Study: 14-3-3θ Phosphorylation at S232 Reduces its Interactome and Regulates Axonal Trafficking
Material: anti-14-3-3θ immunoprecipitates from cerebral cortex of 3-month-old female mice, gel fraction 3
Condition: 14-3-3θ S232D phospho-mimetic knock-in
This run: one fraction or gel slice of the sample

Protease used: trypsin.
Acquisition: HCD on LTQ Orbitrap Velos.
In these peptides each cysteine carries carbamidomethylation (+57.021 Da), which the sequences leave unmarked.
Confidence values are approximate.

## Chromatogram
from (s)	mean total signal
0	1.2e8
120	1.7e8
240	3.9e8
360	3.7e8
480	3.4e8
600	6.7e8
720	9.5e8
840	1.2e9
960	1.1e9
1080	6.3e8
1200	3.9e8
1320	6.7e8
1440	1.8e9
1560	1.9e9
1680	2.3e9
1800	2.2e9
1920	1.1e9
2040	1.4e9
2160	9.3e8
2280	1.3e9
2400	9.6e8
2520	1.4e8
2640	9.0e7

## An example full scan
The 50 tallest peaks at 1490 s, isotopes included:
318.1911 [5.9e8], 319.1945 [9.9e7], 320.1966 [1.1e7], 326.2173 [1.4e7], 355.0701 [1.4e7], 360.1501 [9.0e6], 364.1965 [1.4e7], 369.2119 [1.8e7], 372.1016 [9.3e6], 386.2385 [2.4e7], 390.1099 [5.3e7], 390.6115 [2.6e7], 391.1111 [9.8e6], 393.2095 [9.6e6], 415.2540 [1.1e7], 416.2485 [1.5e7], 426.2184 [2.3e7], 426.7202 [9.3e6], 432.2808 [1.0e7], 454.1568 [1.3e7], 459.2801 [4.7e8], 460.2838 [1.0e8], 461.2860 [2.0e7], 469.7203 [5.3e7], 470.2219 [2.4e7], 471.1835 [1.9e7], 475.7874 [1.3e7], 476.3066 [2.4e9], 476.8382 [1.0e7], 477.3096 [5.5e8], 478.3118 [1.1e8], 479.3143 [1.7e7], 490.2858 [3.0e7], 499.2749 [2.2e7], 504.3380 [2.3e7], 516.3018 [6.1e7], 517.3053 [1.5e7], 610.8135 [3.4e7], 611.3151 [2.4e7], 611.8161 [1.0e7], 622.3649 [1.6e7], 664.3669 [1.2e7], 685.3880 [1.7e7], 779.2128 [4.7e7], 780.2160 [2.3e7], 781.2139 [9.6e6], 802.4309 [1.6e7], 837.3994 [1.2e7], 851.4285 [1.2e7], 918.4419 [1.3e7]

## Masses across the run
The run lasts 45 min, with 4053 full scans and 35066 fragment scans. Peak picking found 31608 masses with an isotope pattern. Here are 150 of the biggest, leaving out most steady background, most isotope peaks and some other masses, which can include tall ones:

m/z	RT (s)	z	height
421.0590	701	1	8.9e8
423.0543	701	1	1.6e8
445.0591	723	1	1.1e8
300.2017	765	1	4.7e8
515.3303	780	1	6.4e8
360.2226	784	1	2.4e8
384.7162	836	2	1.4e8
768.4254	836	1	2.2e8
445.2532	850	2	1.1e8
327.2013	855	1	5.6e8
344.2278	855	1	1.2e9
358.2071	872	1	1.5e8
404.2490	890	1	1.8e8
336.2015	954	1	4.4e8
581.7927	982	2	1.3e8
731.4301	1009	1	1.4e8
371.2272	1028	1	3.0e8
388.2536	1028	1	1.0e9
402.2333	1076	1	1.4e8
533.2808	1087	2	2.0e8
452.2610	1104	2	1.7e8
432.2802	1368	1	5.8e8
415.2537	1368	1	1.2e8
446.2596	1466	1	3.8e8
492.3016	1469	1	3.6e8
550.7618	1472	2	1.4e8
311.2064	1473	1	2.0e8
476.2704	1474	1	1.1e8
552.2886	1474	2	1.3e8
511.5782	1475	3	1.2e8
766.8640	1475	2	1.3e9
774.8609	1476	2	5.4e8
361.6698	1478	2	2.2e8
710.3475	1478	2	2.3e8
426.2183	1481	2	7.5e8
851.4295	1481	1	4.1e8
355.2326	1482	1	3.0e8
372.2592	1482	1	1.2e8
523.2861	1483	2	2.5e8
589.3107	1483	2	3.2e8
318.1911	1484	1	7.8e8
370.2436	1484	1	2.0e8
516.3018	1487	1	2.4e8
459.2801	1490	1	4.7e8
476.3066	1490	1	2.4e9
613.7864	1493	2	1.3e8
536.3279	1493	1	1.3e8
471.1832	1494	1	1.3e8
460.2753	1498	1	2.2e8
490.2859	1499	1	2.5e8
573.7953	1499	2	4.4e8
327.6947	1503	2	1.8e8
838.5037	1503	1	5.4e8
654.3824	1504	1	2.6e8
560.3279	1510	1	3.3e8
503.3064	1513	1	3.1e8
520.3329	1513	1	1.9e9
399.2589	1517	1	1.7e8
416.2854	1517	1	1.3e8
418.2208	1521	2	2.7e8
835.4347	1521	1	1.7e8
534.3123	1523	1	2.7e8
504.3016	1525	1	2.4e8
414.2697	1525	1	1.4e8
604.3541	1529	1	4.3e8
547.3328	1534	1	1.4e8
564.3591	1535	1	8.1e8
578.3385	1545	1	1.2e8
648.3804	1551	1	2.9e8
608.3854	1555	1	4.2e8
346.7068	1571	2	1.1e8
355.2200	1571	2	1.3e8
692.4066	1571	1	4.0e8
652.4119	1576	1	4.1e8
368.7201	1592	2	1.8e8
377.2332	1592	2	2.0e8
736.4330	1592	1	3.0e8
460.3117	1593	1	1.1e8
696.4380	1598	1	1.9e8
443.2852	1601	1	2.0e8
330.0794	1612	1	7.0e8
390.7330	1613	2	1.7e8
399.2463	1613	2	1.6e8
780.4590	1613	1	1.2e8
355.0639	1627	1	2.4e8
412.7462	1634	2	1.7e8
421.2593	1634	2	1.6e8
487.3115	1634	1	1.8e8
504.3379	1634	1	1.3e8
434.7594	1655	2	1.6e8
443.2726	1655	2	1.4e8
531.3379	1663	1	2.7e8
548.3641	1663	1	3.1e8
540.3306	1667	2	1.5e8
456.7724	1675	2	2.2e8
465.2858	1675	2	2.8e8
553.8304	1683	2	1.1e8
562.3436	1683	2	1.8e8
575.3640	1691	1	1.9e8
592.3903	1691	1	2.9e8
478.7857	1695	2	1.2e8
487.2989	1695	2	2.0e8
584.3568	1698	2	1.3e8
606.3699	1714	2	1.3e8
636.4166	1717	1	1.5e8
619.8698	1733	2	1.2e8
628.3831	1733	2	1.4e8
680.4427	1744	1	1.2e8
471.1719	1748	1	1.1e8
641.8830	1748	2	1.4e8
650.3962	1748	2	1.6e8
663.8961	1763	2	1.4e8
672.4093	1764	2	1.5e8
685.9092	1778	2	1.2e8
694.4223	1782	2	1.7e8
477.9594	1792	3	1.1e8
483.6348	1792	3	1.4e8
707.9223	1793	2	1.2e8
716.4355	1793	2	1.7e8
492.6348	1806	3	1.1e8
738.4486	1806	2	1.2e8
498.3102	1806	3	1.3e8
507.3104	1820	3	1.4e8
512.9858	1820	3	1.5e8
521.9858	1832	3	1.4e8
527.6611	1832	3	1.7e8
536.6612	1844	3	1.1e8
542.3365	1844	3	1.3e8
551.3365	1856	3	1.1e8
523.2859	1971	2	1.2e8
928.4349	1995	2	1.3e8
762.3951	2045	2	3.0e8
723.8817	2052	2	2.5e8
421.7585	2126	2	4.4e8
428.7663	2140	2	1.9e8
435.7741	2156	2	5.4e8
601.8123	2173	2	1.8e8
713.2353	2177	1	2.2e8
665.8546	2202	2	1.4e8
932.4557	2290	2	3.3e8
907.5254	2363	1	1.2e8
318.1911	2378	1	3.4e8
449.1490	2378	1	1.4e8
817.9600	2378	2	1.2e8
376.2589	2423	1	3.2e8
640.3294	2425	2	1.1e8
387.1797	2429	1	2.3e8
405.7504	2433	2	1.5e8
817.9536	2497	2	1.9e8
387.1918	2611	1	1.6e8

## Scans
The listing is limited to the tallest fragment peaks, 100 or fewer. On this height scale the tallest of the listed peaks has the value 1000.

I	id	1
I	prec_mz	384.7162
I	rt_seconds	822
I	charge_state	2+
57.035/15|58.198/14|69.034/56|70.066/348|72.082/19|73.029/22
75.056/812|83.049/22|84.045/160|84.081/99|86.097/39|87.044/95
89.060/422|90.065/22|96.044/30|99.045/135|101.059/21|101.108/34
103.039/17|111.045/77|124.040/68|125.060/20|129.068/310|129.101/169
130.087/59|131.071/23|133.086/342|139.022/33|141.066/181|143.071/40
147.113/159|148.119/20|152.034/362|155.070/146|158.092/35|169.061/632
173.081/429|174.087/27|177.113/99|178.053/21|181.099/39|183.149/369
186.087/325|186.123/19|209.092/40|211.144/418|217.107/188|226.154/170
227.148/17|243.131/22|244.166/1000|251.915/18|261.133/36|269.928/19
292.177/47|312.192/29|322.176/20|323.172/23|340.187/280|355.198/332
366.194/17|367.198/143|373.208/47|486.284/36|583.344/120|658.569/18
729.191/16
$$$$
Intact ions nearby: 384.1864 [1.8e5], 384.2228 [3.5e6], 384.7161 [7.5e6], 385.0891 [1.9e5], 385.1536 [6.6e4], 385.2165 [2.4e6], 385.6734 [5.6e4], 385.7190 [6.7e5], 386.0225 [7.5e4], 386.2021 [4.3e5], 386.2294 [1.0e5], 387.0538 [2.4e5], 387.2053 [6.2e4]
Interpretation: GQPLEPK
Reliability: almost certain, 98%
Peak labels: immonium P = 70.066 | immonium E-18 = 84.045 | immonium K-17 = 84.081 | immonium L/I = 86.097 | immonium K = 101.108 | y1-18 = 129.101 | y1-17 = 130.087 | y1 = 147.113 | a2 = 158.092 | b2-17 = 169.061 | b2 = 186.087 | y2-18 = 226.154 | y2 = 244.166 | y5^2 = 292.177 | PLE-18 internal = 322.176 | PLE internal = 340.187 | y3-18 = 355.198 | y3 = 373.208 | y5 = 583.344

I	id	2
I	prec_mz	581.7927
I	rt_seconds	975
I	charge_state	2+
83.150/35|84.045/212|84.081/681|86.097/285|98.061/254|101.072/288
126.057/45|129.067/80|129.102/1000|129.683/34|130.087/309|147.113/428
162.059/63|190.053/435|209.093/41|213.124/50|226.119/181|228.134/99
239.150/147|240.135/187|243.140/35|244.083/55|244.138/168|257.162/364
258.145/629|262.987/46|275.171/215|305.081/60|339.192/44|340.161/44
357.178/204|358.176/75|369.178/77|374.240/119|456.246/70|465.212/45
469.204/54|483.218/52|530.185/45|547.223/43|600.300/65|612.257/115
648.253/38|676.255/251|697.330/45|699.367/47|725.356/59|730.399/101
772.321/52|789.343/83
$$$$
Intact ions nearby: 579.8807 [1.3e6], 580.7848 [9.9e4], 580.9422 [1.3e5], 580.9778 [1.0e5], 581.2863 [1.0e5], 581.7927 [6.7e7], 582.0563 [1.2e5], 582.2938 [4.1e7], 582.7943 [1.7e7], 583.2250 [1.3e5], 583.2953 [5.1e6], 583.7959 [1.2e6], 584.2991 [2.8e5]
Interpretation: (+42.01)-M(+15.99)DKNELVQK
Reliability: almost certain, 99%
Peak labels: immonium E-18 = 84.045 | immonium K-17 = 84.081 | immonium L/I = 86.097 | immonium Q = 101.072 | y1-18 = 129.102 | y1-17 = 130.087 | y1 = 147.113 | a1 = 162.059 | b1 = 190.053 | y2-18 = 257.162 | y2-17 = 258.145 | y2 = 275.171 | b2 = 305.081 | NEL internal = 357.178 | b3-64 = 369.178 | y3 = 374.240 | NELV internal = 456.246 | b4-64 = 483.218 | b4-17 = 530.185 | b4 = 547.223 | b5-64 = 612.257 | b5 = 676.255 | b6-17 = 772.321 | b6 = 789.343

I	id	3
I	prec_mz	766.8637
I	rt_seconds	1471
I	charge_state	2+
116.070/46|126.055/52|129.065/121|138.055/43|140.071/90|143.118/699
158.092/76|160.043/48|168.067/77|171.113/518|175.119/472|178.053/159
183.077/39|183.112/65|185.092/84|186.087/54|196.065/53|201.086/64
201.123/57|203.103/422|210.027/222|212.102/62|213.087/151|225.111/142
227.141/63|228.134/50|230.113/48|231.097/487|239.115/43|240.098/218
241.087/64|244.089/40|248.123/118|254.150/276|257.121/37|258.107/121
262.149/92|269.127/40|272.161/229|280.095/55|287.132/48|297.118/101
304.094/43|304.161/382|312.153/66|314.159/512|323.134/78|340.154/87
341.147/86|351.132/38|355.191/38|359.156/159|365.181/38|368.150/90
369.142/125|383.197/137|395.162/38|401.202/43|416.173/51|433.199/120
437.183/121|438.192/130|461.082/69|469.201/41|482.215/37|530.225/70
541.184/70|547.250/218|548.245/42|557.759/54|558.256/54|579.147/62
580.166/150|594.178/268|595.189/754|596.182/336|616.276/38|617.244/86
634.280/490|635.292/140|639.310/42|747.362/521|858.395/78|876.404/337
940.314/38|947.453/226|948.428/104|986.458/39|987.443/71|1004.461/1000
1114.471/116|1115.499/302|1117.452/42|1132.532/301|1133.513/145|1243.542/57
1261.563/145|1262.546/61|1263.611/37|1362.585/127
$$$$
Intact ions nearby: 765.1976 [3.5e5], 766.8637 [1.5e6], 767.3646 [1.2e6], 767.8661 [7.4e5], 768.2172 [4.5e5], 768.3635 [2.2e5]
Interpretation: AVTEQGAELSNEER
Reliability: almost certain, 99%
Peak labels: GA internal = 129.065 | a2 = 143.118 | y1-17 = 158.092 | b2 = 171.113 | y1 = 175.119 | AE-18 internal = 183.077 | VT-18 internal = 183.112 | QG internal = 186.087 | AE internal = 201.086 | VT internal = 201.123 | TE-28 internal = 203.103 | TE-18 internal = 213.087 | EQ-28 internal = 230.113 | TE internal = 231.097 | EQ-18 internal = 240.098 | b3-18 = 254.150 | EQ internal = 258.107 | b3 = 272.161 | y2-17 = 287.132 | y2 = 304.161 | TEQ-18 internal = 341.147 | TEQ internal = 359.156 | b4-18 = 383.197 | b4 = 401.202 | y3-17 = 416.173 | y3 = 433.199 | y4-17 = 530.225 | y4 = 547.250 | y10-18^2 = 557.759 | y10-17^2 = 558.256 | y5-18 = 616.276 | y5 = 634.280 | b7-18 = 639.310 | y6 = 747.362 | y7-18 = 858.395 | y7 = 876.404 | y8 = 947.453 | y9-18 = 986.458 | y9-17 = 987.443 | y9 = 1004.461 | y10-17 = 1115.499 | y10 = 1132.532 | y11-18 = 1243.542 | y11 = 1261.563

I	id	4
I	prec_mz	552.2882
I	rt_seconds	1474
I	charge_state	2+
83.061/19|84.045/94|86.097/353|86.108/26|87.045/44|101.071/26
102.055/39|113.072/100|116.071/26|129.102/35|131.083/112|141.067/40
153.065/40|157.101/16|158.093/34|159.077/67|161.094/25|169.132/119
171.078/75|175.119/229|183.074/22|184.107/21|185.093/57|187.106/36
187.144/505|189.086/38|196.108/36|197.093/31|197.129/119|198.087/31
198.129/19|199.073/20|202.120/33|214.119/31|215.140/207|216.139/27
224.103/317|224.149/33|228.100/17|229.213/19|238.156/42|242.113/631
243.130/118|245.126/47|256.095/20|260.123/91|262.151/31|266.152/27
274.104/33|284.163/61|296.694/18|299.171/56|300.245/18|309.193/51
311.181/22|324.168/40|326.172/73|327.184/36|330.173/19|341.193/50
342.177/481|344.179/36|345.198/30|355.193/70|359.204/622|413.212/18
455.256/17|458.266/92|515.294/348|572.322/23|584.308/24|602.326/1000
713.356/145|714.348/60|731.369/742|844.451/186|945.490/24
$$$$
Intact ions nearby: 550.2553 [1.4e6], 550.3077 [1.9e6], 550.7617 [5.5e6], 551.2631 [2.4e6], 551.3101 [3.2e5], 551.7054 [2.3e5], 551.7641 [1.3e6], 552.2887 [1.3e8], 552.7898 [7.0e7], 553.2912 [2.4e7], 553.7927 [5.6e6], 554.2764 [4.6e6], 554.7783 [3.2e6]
Interpretation: ASTLESGVPSR
Reliability: almost certain, 99%
Peak labels: immonium E-18 = 84.045 | immonium L/I = 86.097 | immonium E = 102.055 | a2 = 131.083 | b2-18 = 141.067 | y1-17 = 158.093 | b2 = 159.077 | ST-28 internal = 161.094 | VP-28 internal = 169.132 | ST-18 internal = 171.078 | y1 = 175.119 | PS internal = 185.093 | TL-28 internal = 187.144 | ST internal = 189.086 | VP internal = 197.129 | TL internal = 215.140 | b3-18 = 242.113 | y2-17 = 245.126 | ESG-18 internal = 256.095 | b3 = 260.123 | y2 = 262.151 | VPS-18 internal = 266.152 | ESG internal = 274.104 | VPS internal = 284.163 | TLE-18 internal = 326.172 | y3-18 = 341.193 | y3-17 = 342.177 | TLE internal = 344.179 | b4-18 = 355.193 | y3 = 359.204 | y4 = 458.266 | y5 = 515.294 | y6-18 = 584.308 | y6 = 602.326 | y7-18 = 713.356 | y7-17 = 714.348 | y7 = 731.369 | y8 = 844.451 | y9 = 945.490

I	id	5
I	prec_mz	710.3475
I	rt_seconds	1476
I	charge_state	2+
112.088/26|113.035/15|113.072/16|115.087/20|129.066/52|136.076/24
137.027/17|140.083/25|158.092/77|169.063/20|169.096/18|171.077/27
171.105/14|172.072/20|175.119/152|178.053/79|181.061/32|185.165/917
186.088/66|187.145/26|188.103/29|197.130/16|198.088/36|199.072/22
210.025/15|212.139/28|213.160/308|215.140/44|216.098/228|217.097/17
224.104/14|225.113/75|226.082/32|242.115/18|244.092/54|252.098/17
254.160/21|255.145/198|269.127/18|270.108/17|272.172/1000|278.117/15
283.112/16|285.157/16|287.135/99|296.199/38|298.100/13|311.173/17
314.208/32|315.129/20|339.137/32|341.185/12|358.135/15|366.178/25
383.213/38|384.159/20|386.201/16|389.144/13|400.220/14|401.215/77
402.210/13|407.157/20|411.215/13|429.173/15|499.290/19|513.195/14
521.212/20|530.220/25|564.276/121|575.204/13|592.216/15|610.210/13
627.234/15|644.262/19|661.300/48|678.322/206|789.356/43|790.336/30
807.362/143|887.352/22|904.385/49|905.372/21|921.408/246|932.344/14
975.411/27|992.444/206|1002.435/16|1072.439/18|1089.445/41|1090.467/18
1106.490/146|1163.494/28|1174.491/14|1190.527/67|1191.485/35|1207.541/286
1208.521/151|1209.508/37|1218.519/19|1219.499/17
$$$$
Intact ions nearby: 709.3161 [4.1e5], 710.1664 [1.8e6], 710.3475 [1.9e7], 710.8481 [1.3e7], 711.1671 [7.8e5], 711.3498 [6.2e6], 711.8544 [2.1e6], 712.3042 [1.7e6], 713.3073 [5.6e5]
Interpretation: VITNANENYEPR
Reliability: almost certain, 99%
Peak labels: immonium R-17 = 112.088 | immonium Y = 136.076 | y1-17 = 158.092 | y1 = 175.119 | a2 = 185.165 | NA internal = 186.088 | IT-28 internal = 187.145 | TN-28 internal = 188.103 | IT-18 internal = 197.130 | TN-18 internal = 198.088 | b2 = 213.160 | IT internal = 215.140 | TN internal = 216.098 | NE-18 internal = 226.082 | NE internal = 244.092 | y2-18 = 254.160 | y2-17 = 255.145 | TNA-18 internal = 269.127 | y2 = 272.172 | TNA internal = 287.135 | b3-18 = 296.199 | b3 = 314.208 | ANE internal = 315.129 | NEN internal = 358.135 | ENY-18 internal = 389.144 | ITNA internal = 400.220 | y3 = 401.215 | ENY internal = 407.157 | NANE internal = 429.173 | b5 = 499.290 | y4 = 564.276 | y5-17 = 661.300 | y5 = 678.322 | y6-18 = 789.356 | y6-17 = 790.336 | y6 = 807.362 | y7-17 = 904.385 | y7 = 921.408 | y8-17 = 975.411 | y8 = 992.444 | y9 = 1106.490 | y10 = 1207.541

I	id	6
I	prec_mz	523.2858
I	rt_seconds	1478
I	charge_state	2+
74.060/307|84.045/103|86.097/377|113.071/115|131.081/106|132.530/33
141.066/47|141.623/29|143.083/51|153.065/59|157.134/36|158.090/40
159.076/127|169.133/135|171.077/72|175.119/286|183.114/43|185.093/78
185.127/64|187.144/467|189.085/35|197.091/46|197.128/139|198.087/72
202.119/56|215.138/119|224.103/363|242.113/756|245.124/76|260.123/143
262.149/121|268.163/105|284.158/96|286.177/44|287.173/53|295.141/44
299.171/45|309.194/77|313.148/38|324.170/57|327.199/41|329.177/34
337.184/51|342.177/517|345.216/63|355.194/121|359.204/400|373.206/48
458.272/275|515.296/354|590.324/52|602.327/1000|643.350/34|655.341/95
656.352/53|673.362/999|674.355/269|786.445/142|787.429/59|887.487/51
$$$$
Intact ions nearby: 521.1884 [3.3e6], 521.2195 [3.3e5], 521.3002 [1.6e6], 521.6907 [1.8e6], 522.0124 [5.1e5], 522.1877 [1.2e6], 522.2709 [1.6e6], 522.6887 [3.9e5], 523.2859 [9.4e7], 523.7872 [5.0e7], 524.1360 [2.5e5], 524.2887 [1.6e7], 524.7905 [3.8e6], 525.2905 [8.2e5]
Interpretation: ASTLASGVPSR
Reliability: almost certain, 99%
Peak labels: immonium T = 74.060 | immonium L/I = 86.097 | a2 = 131.081 | b2-18 = 141.066 | LA-28 internal = 157.134 | y1-17 = 158.090 | b2 = 159.076 | VP-28 internal = 169.133 | ST-18 internal = 171.077 | y1 = 175.119 | PS internal = 185.093 | LA internal = 185.127 | TL-28 internal = 187.144 | ST internal = 189.085 | VP internal = 197.128 | TL internal = 215.138 | b3-18 = 242.113 | y2-17 = 245.124 | b3 = 260.123 | y2 = 262.149 | TLA-18 internal = 268.163 | VPS internal = 284.158 | TLA internal = 286.177 | y7^2 = 337.184 | y3-17 = 342.177 | b4-18 = 355.194 | y3 = 359.204 | b4 = 373.206 | y4 = 458.272 | y5 = 515.296 | y6 = 602.327 | y7-18 = 655.341 | y7 = 673.362 | y8 = 786.445 | y9 = 887.487

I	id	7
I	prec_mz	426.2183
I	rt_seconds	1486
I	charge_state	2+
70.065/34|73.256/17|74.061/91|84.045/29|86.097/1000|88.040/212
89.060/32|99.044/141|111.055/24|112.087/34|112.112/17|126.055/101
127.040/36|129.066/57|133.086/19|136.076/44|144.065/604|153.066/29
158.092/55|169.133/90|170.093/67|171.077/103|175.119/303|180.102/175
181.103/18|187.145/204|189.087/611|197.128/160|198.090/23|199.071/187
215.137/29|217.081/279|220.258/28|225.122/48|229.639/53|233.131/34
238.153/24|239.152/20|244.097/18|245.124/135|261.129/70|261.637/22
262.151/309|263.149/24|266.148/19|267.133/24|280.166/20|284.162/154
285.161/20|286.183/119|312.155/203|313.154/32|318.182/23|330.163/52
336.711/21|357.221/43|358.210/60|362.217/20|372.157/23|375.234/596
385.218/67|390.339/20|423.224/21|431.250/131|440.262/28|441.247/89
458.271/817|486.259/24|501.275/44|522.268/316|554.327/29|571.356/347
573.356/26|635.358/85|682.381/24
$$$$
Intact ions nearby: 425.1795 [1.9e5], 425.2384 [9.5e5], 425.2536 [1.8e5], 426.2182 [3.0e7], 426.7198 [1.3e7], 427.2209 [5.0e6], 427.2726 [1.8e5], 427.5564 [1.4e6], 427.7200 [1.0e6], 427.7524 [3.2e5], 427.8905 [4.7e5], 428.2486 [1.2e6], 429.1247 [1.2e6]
Interpretation: DTLM(+15.99)ISR
Reliability: highly likely, 95%
Peak labels: immonium T = 74.061 | immonium L/I = 86.097 | a1 = 88.040 | immonium R-17 = 112.087 | y1-17 = 158.092 | y1 = 175.119 | TL-28 internal = 187.145 | a2 = 189.087 | TL-18 internal = 197.128 | b2-18 = 199.071 | TL internal = 215.137 | b2 = 217.081 | y4-64^2 = 229.639 | LM(+15.99)-28 internal = 233.131 | y2-17 = 245.124 | LM(+15.99) internal = 261.129 | y4^2 = 261.637 | y2 = 262.151 | y5-64^2 = 286.183 | b3-18 = 312.155 | y5^2 = 318.182 | b3 = 330.163 | y3-18 = 357.221 | y3-17 = 358.210 | y3 = 375.234 | y4-64 = 458.271 | y4 = 522.268 | y5-64 = 571.356 | y5 = 635.358

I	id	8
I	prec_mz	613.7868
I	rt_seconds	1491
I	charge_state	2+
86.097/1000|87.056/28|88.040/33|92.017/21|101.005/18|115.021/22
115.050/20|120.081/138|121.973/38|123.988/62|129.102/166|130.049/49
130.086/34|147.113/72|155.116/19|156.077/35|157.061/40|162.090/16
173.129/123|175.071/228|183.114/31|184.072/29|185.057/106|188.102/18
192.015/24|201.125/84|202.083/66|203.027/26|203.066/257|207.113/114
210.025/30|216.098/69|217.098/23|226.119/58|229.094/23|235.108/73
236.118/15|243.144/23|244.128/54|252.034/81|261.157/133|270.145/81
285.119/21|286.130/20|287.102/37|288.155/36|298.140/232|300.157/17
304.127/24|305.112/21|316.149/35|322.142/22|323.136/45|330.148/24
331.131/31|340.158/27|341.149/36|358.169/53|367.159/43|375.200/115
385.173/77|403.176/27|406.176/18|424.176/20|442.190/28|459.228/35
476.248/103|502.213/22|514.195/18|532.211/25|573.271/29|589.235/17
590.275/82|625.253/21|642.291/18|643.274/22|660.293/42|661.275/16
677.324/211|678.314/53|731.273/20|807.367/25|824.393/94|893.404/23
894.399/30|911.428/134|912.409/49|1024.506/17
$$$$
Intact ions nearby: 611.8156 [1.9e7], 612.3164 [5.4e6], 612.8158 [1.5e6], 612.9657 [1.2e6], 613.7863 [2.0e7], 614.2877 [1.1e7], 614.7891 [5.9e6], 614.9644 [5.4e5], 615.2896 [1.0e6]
Interpretation: DSLSFSNTNNK
Reliability: almost certain, 99%
Peak labels: immonium L/I = 86.097 | immonium N = 87.056 | a1 = 88.040 | immonium F = 120.081 | y1-18 = 129.102 | y1-17 = 130.086 | y1 = 147.113 | SL-28 internal = 173.129 | a2 = 175.071 | SL-18 internal = 183.114 | SN-18 internal = 184.072 | b2-18 = 185.057 | NT-28 internal = 188.102 | SL internal = 201.125 | SN internal = 202.083 | b2 = 203.066 | SF-28 internal = 207.113 | NT internal = 216.098 | SF-18 internal = 217.098 | NN internal = 229.094 | SF internal = 235.108 | y2-18 = 243.144 | y2-17 = 244.128 | y2 = 261.157 | a3 = 288.155 | b3-18 = 298.140 | b3 = 316.149 | SFS internal = 322.142 | y3-17 = 358.169 | y3 = 375.200 | b4-18 = 385.173 | b4 = 403.176 | y4-17 = 459.228 | y4 = 476.248 | y5-17 = 573.271 | y6-17 = 660.293 | y6 = 677.324 | y7-17 = 807.367 | y7 = 824.393 | y8-18 = 893.404 | y8-17 = 894.399 | y8 = 911.428 | y9 = 1024.506

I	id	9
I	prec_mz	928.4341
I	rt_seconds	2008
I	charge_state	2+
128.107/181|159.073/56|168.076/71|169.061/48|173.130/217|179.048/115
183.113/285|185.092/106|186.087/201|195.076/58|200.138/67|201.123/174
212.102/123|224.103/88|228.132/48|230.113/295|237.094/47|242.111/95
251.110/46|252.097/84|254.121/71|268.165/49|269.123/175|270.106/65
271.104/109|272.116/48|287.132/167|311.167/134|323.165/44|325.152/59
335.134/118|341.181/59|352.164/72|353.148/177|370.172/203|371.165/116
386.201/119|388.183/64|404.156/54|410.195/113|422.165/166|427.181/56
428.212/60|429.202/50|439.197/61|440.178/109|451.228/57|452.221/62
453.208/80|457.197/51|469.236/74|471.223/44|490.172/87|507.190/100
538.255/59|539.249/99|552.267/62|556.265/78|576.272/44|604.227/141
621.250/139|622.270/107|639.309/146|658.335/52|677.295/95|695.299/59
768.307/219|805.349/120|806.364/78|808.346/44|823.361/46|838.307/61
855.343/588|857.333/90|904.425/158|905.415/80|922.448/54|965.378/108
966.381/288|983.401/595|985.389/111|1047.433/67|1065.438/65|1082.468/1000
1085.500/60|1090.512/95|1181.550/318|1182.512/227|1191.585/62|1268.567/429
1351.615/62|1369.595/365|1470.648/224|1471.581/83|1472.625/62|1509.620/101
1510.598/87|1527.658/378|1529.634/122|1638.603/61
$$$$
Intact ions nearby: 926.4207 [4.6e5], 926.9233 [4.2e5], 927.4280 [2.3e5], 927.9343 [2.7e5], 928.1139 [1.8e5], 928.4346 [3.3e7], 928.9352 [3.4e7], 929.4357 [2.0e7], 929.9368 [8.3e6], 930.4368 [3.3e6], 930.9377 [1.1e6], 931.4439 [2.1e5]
Interpretation: VTQGTTSVVQSFNRGDC
Reliability: almost certain, 99%
Peak labels: a2 = 173.130 | y1 = 179.048 | b2-18 = 183.113 | QG internal = 186.087 | VQ-28 internal = 200.138 | b2 = 201.123 | TQ-18 internal = 212.102 | VQ internal = 228.132 | TQ internal = 230.113 | TQG-18 internal = 269.123 | TQG internal = 287.132 | b3-18 = 311.167 | b4 = 386.201 | TQGT internal = 388.183 | b5-18 = 469.236 | y4-17 = 490.172 | y4 = 507.190 | y5 = 621.250 | y6 = 768.307 | y7-17 = 838.307 | y7 = 855.343 | y8-18 = 965.378 | y8-17 = 966.381 | y8 = 983.401 | y9-17 = 1065.438 | y9 = 1082.468 | y10 = 1181.550 | y11 = 1268.567 | y12-18 = 1351.615 | y12 = 1369.595 | y13 = 1470.648 | y14 = 1527.658

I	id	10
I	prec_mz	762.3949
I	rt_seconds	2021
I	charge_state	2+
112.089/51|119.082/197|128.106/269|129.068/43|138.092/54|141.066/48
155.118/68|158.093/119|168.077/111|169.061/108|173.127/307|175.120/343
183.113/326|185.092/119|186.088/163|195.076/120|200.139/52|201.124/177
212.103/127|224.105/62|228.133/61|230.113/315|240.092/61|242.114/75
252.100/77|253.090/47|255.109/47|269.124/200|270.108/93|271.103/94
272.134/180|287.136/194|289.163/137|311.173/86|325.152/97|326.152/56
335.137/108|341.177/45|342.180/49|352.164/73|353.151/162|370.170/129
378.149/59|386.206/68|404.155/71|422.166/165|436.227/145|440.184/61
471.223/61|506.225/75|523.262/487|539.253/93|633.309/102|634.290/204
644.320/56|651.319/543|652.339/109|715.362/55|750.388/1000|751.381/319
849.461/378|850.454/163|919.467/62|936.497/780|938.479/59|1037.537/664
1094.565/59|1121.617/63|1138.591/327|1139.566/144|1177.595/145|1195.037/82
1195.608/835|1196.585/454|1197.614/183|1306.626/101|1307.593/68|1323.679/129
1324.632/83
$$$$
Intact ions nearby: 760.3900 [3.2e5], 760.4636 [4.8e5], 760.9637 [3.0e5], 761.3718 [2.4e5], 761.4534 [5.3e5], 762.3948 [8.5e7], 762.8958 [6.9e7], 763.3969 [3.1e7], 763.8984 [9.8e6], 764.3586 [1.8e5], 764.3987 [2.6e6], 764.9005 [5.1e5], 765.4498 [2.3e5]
Against scan 9, this peptide measures about 332.08 Da lighter. Shared peaks include scan 9's b2 and b4. Moved by the same mass: scan 9's y5 to 289.163 (y2 here), y6 to 436.227 (y3 here), y7 to 523.262 (y4 here), y8 to 651.319 (y5 here), y9 to 750.388 (y6 here).
Interpretation: VTQGTTSVVQSFNR
Reliability: almost certain, 99%
Peak labels: immonium R-17 = 112.089 | y1-17 = 158.093 | a2 = 173.127 | y1 = 175.120 | b2-18 = 183.113 | QG internal = 186.088 | VQ-28 internal = 200.139 | b2 = 201.124 | TQ-18 internal = 212.103 | VQ internal = 228.133 | TQ internal = 230.113 | TQG-18 internal = 269.124 | y2-17 = 272.134 | TQG internal = 287.136 | y2 = 289.163 | b3-18 = 311.173 | b4 = 386.206 | y3 = 436.227 | y4 = 523.262 | y5-18 = 633.309 | y5-17 = 634.290 | y5 = 651.319 | y6 = 750.388 | y7 = 849.461 | y8-17 = 919.467 | y8 = 936.497 | y9 = 1037.537 | y10 = 1138.591 | y11-18 = 1177.595 | y11 = 1195.608 | y12-17 = 1306.626 | y12 = 1323.679

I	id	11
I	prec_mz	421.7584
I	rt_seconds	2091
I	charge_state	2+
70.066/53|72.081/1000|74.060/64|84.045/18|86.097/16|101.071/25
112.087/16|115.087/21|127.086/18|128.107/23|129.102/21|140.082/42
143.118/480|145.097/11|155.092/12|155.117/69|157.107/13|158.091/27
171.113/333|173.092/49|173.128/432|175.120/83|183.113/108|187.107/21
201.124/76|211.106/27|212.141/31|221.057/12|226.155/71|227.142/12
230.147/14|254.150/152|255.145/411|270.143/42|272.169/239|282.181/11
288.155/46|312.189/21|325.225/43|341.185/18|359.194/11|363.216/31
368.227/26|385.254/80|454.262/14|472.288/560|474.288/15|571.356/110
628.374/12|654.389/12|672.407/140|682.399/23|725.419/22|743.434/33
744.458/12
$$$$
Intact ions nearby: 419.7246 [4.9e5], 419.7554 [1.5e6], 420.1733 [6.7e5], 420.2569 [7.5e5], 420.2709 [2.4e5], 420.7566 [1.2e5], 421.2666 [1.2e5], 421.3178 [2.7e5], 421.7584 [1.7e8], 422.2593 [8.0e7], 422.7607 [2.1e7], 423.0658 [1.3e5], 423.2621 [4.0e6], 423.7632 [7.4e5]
Interpretation: VATVSLPR
Reliability: almost certain, 99%
Peak labels: immonium P = 70.066 | immonium V = 72.081 | immonium T = 74.060 | immonium L/I = 86.097 | immonium R-17 = 112.087 | a2 = 143.118 | AT-28 internal = 145.097 | y1-18 = 157.107 | y1-17 = 158.091 | b2 = 171.113 | AT internal = 173.092 | TV-28 internal = 173.128 | y1 = 175.120 | TV-18 internal = 183.113 | VS internal = 187.107 | TV internal = 201.124 | b3-18 = 254.150 | y2-17 = 255.145 | TVS-18 internal = 270.143 | y2 = 272.169 | TVS internal = 288.155 | ATVS internal = 359.194 | y7-18^2 = 363.216 | y3-17 = 368.227 | y3 = 385.254 | y4 = 472.288 | b6 = 571.356 | y6-18 = 654.389 | y6 = 672.407 | y7-18 = 725.419 | y7 = 743.434

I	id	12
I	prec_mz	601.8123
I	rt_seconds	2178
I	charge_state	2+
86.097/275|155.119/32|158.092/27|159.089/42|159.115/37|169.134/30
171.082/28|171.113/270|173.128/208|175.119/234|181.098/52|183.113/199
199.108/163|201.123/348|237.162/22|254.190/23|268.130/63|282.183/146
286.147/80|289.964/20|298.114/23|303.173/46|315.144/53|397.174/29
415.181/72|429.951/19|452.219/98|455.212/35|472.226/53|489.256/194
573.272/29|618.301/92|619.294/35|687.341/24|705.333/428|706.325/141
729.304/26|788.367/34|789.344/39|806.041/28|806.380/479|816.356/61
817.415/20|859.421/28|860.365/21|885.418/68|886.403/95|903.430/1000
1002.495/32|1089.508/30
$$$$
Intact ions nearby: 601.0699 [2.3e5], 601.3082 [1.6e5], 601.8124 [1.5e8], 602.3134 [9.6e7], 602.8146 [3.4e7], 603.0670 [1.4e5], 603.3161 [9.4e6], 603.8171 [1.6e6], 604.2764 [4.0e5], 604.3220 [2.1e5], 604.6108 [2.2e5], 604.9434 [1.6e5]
Interpretation: LSVPTSEWQR
Reliability: almost certain, 99%
Peak labels: immonium L/I = 86.097 | y1-17 = 158.092 | immonium W = 159.089 | PT-28 internal = 171.113 | a2 = 173.128 | y1 = 175.119 | PT-18 internal = 181.098 | b2-18 = 183.113 | PT internal = 199.108 | b2 = 201.123 | b3-18 = 282.183 | y2-17 = 286.147 | y2 = 303.173 | WQ internal = 315.144 | PTSE internal = 415.181 | y7^2 = 452.219 | y3-17 = 472.226 | y3 = 489.256 | y4 = 618.301 | y5 = 705.333 | y6-18 = 788.367 | y6-17 = 789.344 | y6 = 806.380 | y7-18 = 885.418 | y7-17 = 886.403 | y7 = 903.430 | y8 = 1002.495

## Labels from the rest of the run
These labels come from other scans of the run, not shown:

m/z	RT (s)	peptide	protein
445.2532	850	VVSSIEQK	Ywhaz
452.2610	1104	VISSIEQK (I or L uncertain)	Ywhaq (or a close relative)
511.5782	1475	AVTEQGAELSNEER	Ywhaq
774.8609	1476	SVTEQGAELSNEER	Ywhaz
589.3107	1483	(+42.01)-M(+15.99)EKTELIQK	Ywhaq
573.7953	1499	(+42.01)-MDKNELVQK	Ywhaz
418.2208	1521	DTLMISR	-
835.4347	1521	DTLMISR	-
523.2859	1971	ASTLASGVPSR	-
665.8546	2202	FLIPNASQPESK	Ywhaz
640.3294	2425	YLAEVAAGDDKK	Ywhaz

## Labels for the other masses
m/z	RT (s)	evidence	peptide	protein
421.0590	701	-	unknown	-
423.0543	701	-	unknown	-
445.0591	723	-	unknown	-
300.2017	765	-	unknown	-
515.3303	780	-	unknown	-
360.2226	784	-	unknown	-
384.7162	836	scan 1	GQPLEPK	-
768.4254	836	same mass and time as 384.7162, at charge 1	GQPLEPK	-
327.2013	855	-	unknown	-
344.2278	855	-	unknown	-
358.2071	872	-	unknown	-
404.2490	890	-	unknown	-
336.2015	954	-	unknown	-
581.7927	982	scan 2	(+42.01)-M(+15.99)DKNELVQK	Ywhaz
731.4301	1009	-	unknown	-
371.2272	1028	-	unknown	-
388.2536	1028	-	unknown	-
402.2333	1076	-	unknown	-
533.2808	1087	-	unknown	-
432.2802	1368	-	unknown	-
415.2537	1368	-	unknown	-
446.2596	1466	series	likely a PEG-type polymer or detergent, in a series with steps of C2H4O	-
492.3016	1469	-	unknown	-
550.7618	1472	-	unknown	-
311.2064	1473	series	likely a PEG-type polymer or detergent, in a series with steps of C2H4O	-
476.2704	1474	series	likely a PEG-type polymer or detergent, in a series with steps of C2H4O	-
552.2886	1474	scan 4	ASTLESGVPSR	-
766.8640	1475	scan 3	AVTEQGAELSNEER	Ywhaq
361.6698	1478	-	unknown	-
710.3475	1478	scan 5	VITNANENYEPR	C1qb
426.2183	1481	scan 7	DTLM(+15.99)ISR	-
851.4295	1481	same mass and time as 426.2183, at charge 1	DTLM(+15.99)ISR	-
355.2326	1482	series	likely a PEG-type polymer or detergent, in a series with steps of C2H4O	-
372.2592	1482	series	likely a PEG-type polymer or detergent, in a series with steps of C2H4O	-
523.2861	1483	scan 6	ASTLASGVPSR	-
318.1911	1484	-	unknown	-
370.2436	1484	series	likely a PEG-type polymer or detergent, in a series with steps of C2H4O	-
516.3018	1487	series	likely a PEG-type polymer or detergent, in a series with steps of C2H4O	-
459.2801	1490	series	likely a PEG-type polymer or detergent, in a series with steps of C2H4O	-
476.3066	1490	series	likely a PEG-type polymer or detergent, in a series with steps of C2H4O	-
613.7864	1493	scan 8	DSLSFSNTNNK	C1qa
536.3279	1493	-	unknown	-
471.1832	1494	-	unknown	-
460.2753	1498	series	likely a PEG-type polymer or detergent, in a series with steps of C2H4O	-
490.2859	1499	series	likely a PEG-type polymer or detergent, in a series with steps of C2H4O	-
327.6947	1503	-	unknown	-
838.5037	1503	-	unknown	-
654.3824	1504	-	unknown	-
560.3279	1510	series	likely a PEG-type polymer or detergent, in a series with steps of C2H4O	-
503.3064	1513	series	likely a PEG-type polymer or detergent, in a series with steps of C2H4O	-
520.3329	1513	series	likely a PEG-type polymer or detergent, in a series with steps of C2H4O	-
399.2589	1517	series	likely a PEG-type polymer or detergent, in a series with steps of C2H4O	-
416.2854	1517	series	likely a PEG-type polymer or detergent, in a series with steps of C2H4O	-
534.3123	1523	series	likely a PEG-type polymer or detergent, in a series with steps of C2H4O	-
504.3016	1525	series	likely a PEG-type polymer or detergent, in a series with steps of C2H4O	-
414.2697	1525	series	likely a PEG-type polymer or detergent, in a series with steps of C2H4O	-
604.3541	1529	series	likely a PEG-type polymer or detergent, in a series with steps of C2H4O	-
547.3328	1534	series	likely a PEG-type polymer or detergent, in a series with steps of C2H4O	-
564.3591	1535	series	likely a PEG-type polymer or detergent, in a series with steps of C2H4O	-
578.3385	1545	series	likely a PEG-type polymer or detergent, in a series with steps of C2H4O	-
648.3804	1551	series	likely a PEG-type polymer or detergent, in a series with steps of C2H4O	-
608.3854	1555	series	likely a PEG-type polymer or detergent, in a series with steps of C2H4O	-
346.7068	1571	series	likely a PEG-type polymer or detergent, in a series with steps of C2H4O	-
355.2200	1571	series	likely a PEG-type polymer or detergent, in a series with steps of C2H4O	-
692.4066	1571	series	likely a PEG-type polymer or detergent, in a series with steps of C2H4O	-
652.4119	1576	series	likely a PEG-type polymer or detergent, in a series with steps of C2H4O	-
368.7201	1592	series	likely a PEG-type polymer or detergent, in a series with steps of C2H4O	-
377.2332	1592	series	likely a PEG-type polymer or detergent, in a series with steps of C2H4O	-
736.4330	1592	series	likely a PEG-type polymer or detergent, in a series with steps of C2H4O	-
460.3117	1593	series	likely a PEG-type polymer or detergent, in a series with steps of C2H4O	-
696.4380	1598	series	likely a PEG-type polymer or detergent, in a series with steps of C2H4O	-
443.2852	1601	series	likely a PEG-type polymer or detergent, in a series with steps of C2H4O	-
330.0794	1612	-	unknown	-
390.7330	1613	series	likely a PEG-type polymer or detergent, in a series with steps of C2H4O	-
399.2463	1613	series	likely a PEG-type polymer or detergent, in a series with steps of C2H4O	-
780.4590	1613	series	likely a PEG-type polymer or detergent, in a series with steps of C2H4O	-
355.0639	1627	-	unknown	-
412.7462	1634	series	likely a PEG-type polymer or detergent, in a series with steps of C2H4O	-
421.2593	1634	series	likely a PEG-type polymer or detergent, in a series with steps of C2H4O	-
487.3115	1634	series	likely a PEG-type polymer or detergent, in a series with steps of C2H4O	-
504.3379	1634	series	likely a PEG-type polymer or detergent, in a series with steps of C2H4O	-
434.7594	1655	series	likely a PEG-type polymer or detergent, in a series with steps of C2H4O	-
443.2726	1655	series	likely a PEG-type polymer or detergent, in a series with steps of C2H4O	-
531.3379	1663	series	likely a PEG-type polymer or detergent, in a series with steps of C2H4O	-
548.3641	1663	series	likely a PEG-type polymer or detergent, in a series with steps of C2H4O	-
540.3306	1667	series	likely a PEG-type polymer or detergent, in a series with steps of C2H4O	-
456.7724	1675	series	likely a PEG-type polymer or detergent, in a series with steps of C2H4O	-
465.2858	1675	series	likely a PEG-type polymer or detergent, in a series with steps of C2H4O	-
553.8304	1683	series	likely a PEG-type polymer or detergent, in a series with steps of C2H4O	-
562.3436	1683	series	likely a PEG-type polymer or detergent, in a series with steps of C2H4O	-
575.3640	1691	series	likely a PEG-type polymer or detergent, in a series with steps of C2H4O	-
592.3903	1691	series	likely a PEG-type polymer or detergent, in a series with steps of C2H4O	-
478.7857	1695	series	likely a PEG-type polymer or detergent, in a series with steps of C2H4O	-
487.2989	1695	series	likely a PEG-type polymer or detergent, in a series with steps of C2H4O	-
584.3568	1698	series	likely a PEG-type polymer or detergent, in a series with steps of C2H4O	-
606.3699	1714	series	likely a PEG-type polymer or detergent, in a series with steps of C2H4O	-
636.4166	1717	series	likely a PEG-type polymer or detergent, in a series with steps of C2H4O	-
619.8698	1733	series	likely a PEG-type polymer or detergent, in a series with steps of C2H4O	-
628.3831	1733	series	likely a PEG-type polymer or detergent, in a series with steps of C2H4O	-
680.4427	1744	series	likely a PEG-type polymer or detergent, in a series with steps of C2H4O	-
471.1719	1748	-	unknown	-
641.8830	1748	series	likely a PEG-type polymer or detergent, in a series with steps of C2H4O	-
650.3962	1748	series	likely a PEG-type polymer or detergent, in a series with steps of C2H4O	-
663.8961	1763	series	likely a PEG-type polymer or detergent, in a series with steps of C2H4O	-
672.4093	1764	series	likely a PEG-type polymer or detergent, in a series with steps of C2H4O	-
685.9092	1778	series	likely a PEG-type polymer or detergent, in a series with steps of C2H4O	-
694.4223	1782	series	likely a PEG-type polymer or detergent, in a series with steps of C2H4O	-
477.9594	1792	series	likely a PEG-type polymer or detergent, in a series with steps of C2H4O	-
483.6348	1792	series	likely a PEG-type polymer or detergent, in a series with steps of C2H4O	-
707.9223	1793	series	likely a PEG-type polymer or detergent, in a series with steps of C2H4O	-
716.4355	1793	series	likely a PEG-type polymer or detergent, in a series with steps of C2H4O	-
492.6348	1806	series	likely a PEG-type polymer or detergent, in a series with steps of C2H4O	-
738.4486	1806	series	likely a PEG-type polymer or detergent, in a series with steps of C2H4O	-
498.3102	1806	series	likely a PEG-type polymer or detergent, in a series with steps of C2H4O	-
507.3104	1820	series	likely a PEG-type polymer or detergent, in a series with steps of C2H4O	-
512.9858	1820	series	likely a PEG-type polymer or detergent, in a series with steps of C2H4O	-
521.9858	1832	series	likely a PEG-type polymer or detergent, in a series with steps of C2H4O	-
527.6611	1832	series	likely a PEG-type polymer or detergent, in a series with steps of C2H4O	-
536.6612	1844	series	likely a PEG-type polymer or detergent, in a series with steps of C2H4O	-
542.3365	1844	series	likely a PEG-type polymer or detergent, in a series with steps of C2H4O	-
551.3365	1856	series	likely a PEG-type polymer or detergent, in a series with steps of C2H4O	-
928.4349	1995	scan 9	VTQGTTSVVQSFNRGDC	-
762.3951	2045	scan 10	VTQGTTSVVQSFNR	-
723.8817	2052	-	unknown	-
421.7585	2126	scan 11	VATVSLPR	Trypsin (P00761) of Sus scrofa, a contaminant
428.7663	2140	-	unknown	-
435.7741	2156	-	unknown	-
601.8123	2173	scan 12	LSVPTSEWQR	-
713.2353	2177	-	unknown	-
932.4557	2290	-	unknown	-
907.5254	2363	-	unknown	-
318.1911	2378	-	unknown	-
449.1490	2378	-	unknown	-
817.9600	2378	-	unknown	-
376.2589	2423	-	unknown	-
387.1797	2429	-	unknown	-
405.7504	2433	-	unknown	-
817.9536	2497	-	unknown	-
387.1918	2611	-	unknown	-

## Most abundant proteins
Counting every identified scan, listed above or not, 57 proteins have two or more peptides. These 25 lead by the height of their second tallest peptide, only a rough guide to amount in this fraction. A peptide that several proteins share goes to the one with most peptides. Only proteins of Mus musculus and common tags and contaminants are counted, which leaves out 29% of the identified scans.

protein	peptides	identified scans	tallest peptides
14-3-3 protein zeta/delta (Ywhaz, P63101)	22	118	5.4e8 4.4e8 1.4e8
14-3-3 protein theta (Ywhaq, P68254)	34	232	1.3e9 3.2e8 1.8e8
14-3-3 protein beta/alpha (Ywhab, Q9CQV8)	12	58	9.6e7 8.3e7 1.8e7
Trypsin (P00761, Sus scrofa), a common contaminant	23	93	4.4e8 6.9e7 3.6e7
Immunoglobulin G-binding protein G (spg, P06654, Streptococcus sp.), a common contaminant	13	48	5.5e7 4.5e7 3.1e7
Complement C1q subcomponent subunit C (C1qc, Q02105)	9	34	2.5e7 2.5e7 1.7e7
Complement C1q subcomponent subunit B (C1qb, P14106)	6	22	2.3e8 2.4e7 1.5e7
14-3-3 protein gamma (Ywhag, P61982)	12	38	3.7e7 2.0e7 1.8e7
Isoform 4 of Myelin basic protein (Mbp, P04370-4)	14	33	2.0e7 2.0e7 9.3e6
Complement C1q subcomponent subunit A (C1qa, P98086)	7	16	1.3e8 1.2e7 9.8e6
If kappa light chain (Igkc, A2NHM3)	11	28	5.3e7 6.4e6 6.2e6
14-3-3 protein eta (Ywhah, P68510)	8	13	7.1e6 6.4e6 3.0e6
Keratin, type II cytoskeletal 1 (KRT1, P04264, Homo sapiens), a common contaminant	17	37	1.4e7 6.2e6 5.9e6
14-3-3 protein epsilon (Ywhae, P62259)	9	34	4.5e6 4.5e6 4.3e6
Glyceraldehyde-3-phosphate dehydrogenase (Gapdh, P16858)	11	32	8.1e6 4.5e6 2.6e6
Tubulin beta-2A chain (Tubb2a, Q7TMM9)	13	21	4.0e6 3.3e6 3.3e6
Keratin, type I cytoskeletal 10 (KRT10, P13645, Homo sapiens), a common contaminant	14	32	5.7e6 3.2e6 2.6e6
Immunoglobulin heavy constant gamma 2B (Ighg2b, P01867)	5	15	3.4e6 2.7e6 1.7e6
ADP/ATP translocase 1 (Slc25a4, P48962)	11	21	3.3e6 2.6e6 2.6e6
Calcium/calmodulin-dependent protein kinase type II subunit alpha (Camk2a, P11798)	6	9	3.6e6 2.6e6 1.4e6
Ig kappa chain V-III region PC 2880/PC 1229 (P01654)	3	8	3.2e6 2.6e6 4.3e5
Actin, cytoplasmic 2 (Actg1, P63260) (or a close relative)	9	18	3.8e6 2.5e6 2.2e6
Tubulin alpha-1A chain (Tuba1a, P68369) (or a close relative)	6	11	3.7e6 2.4e6 1.3e6
Keratin, type I cytoskeletal 9 (KRT9, P35527, Homo sapiens), a common contaminant	9	28	3.5e6 2.3e6 1.9e6
Immunoglobulin kappa variable 4-57 (Igkv4-57, A0A0A6YYE7)	3	6	4.7e6 1.4e6 7.0e5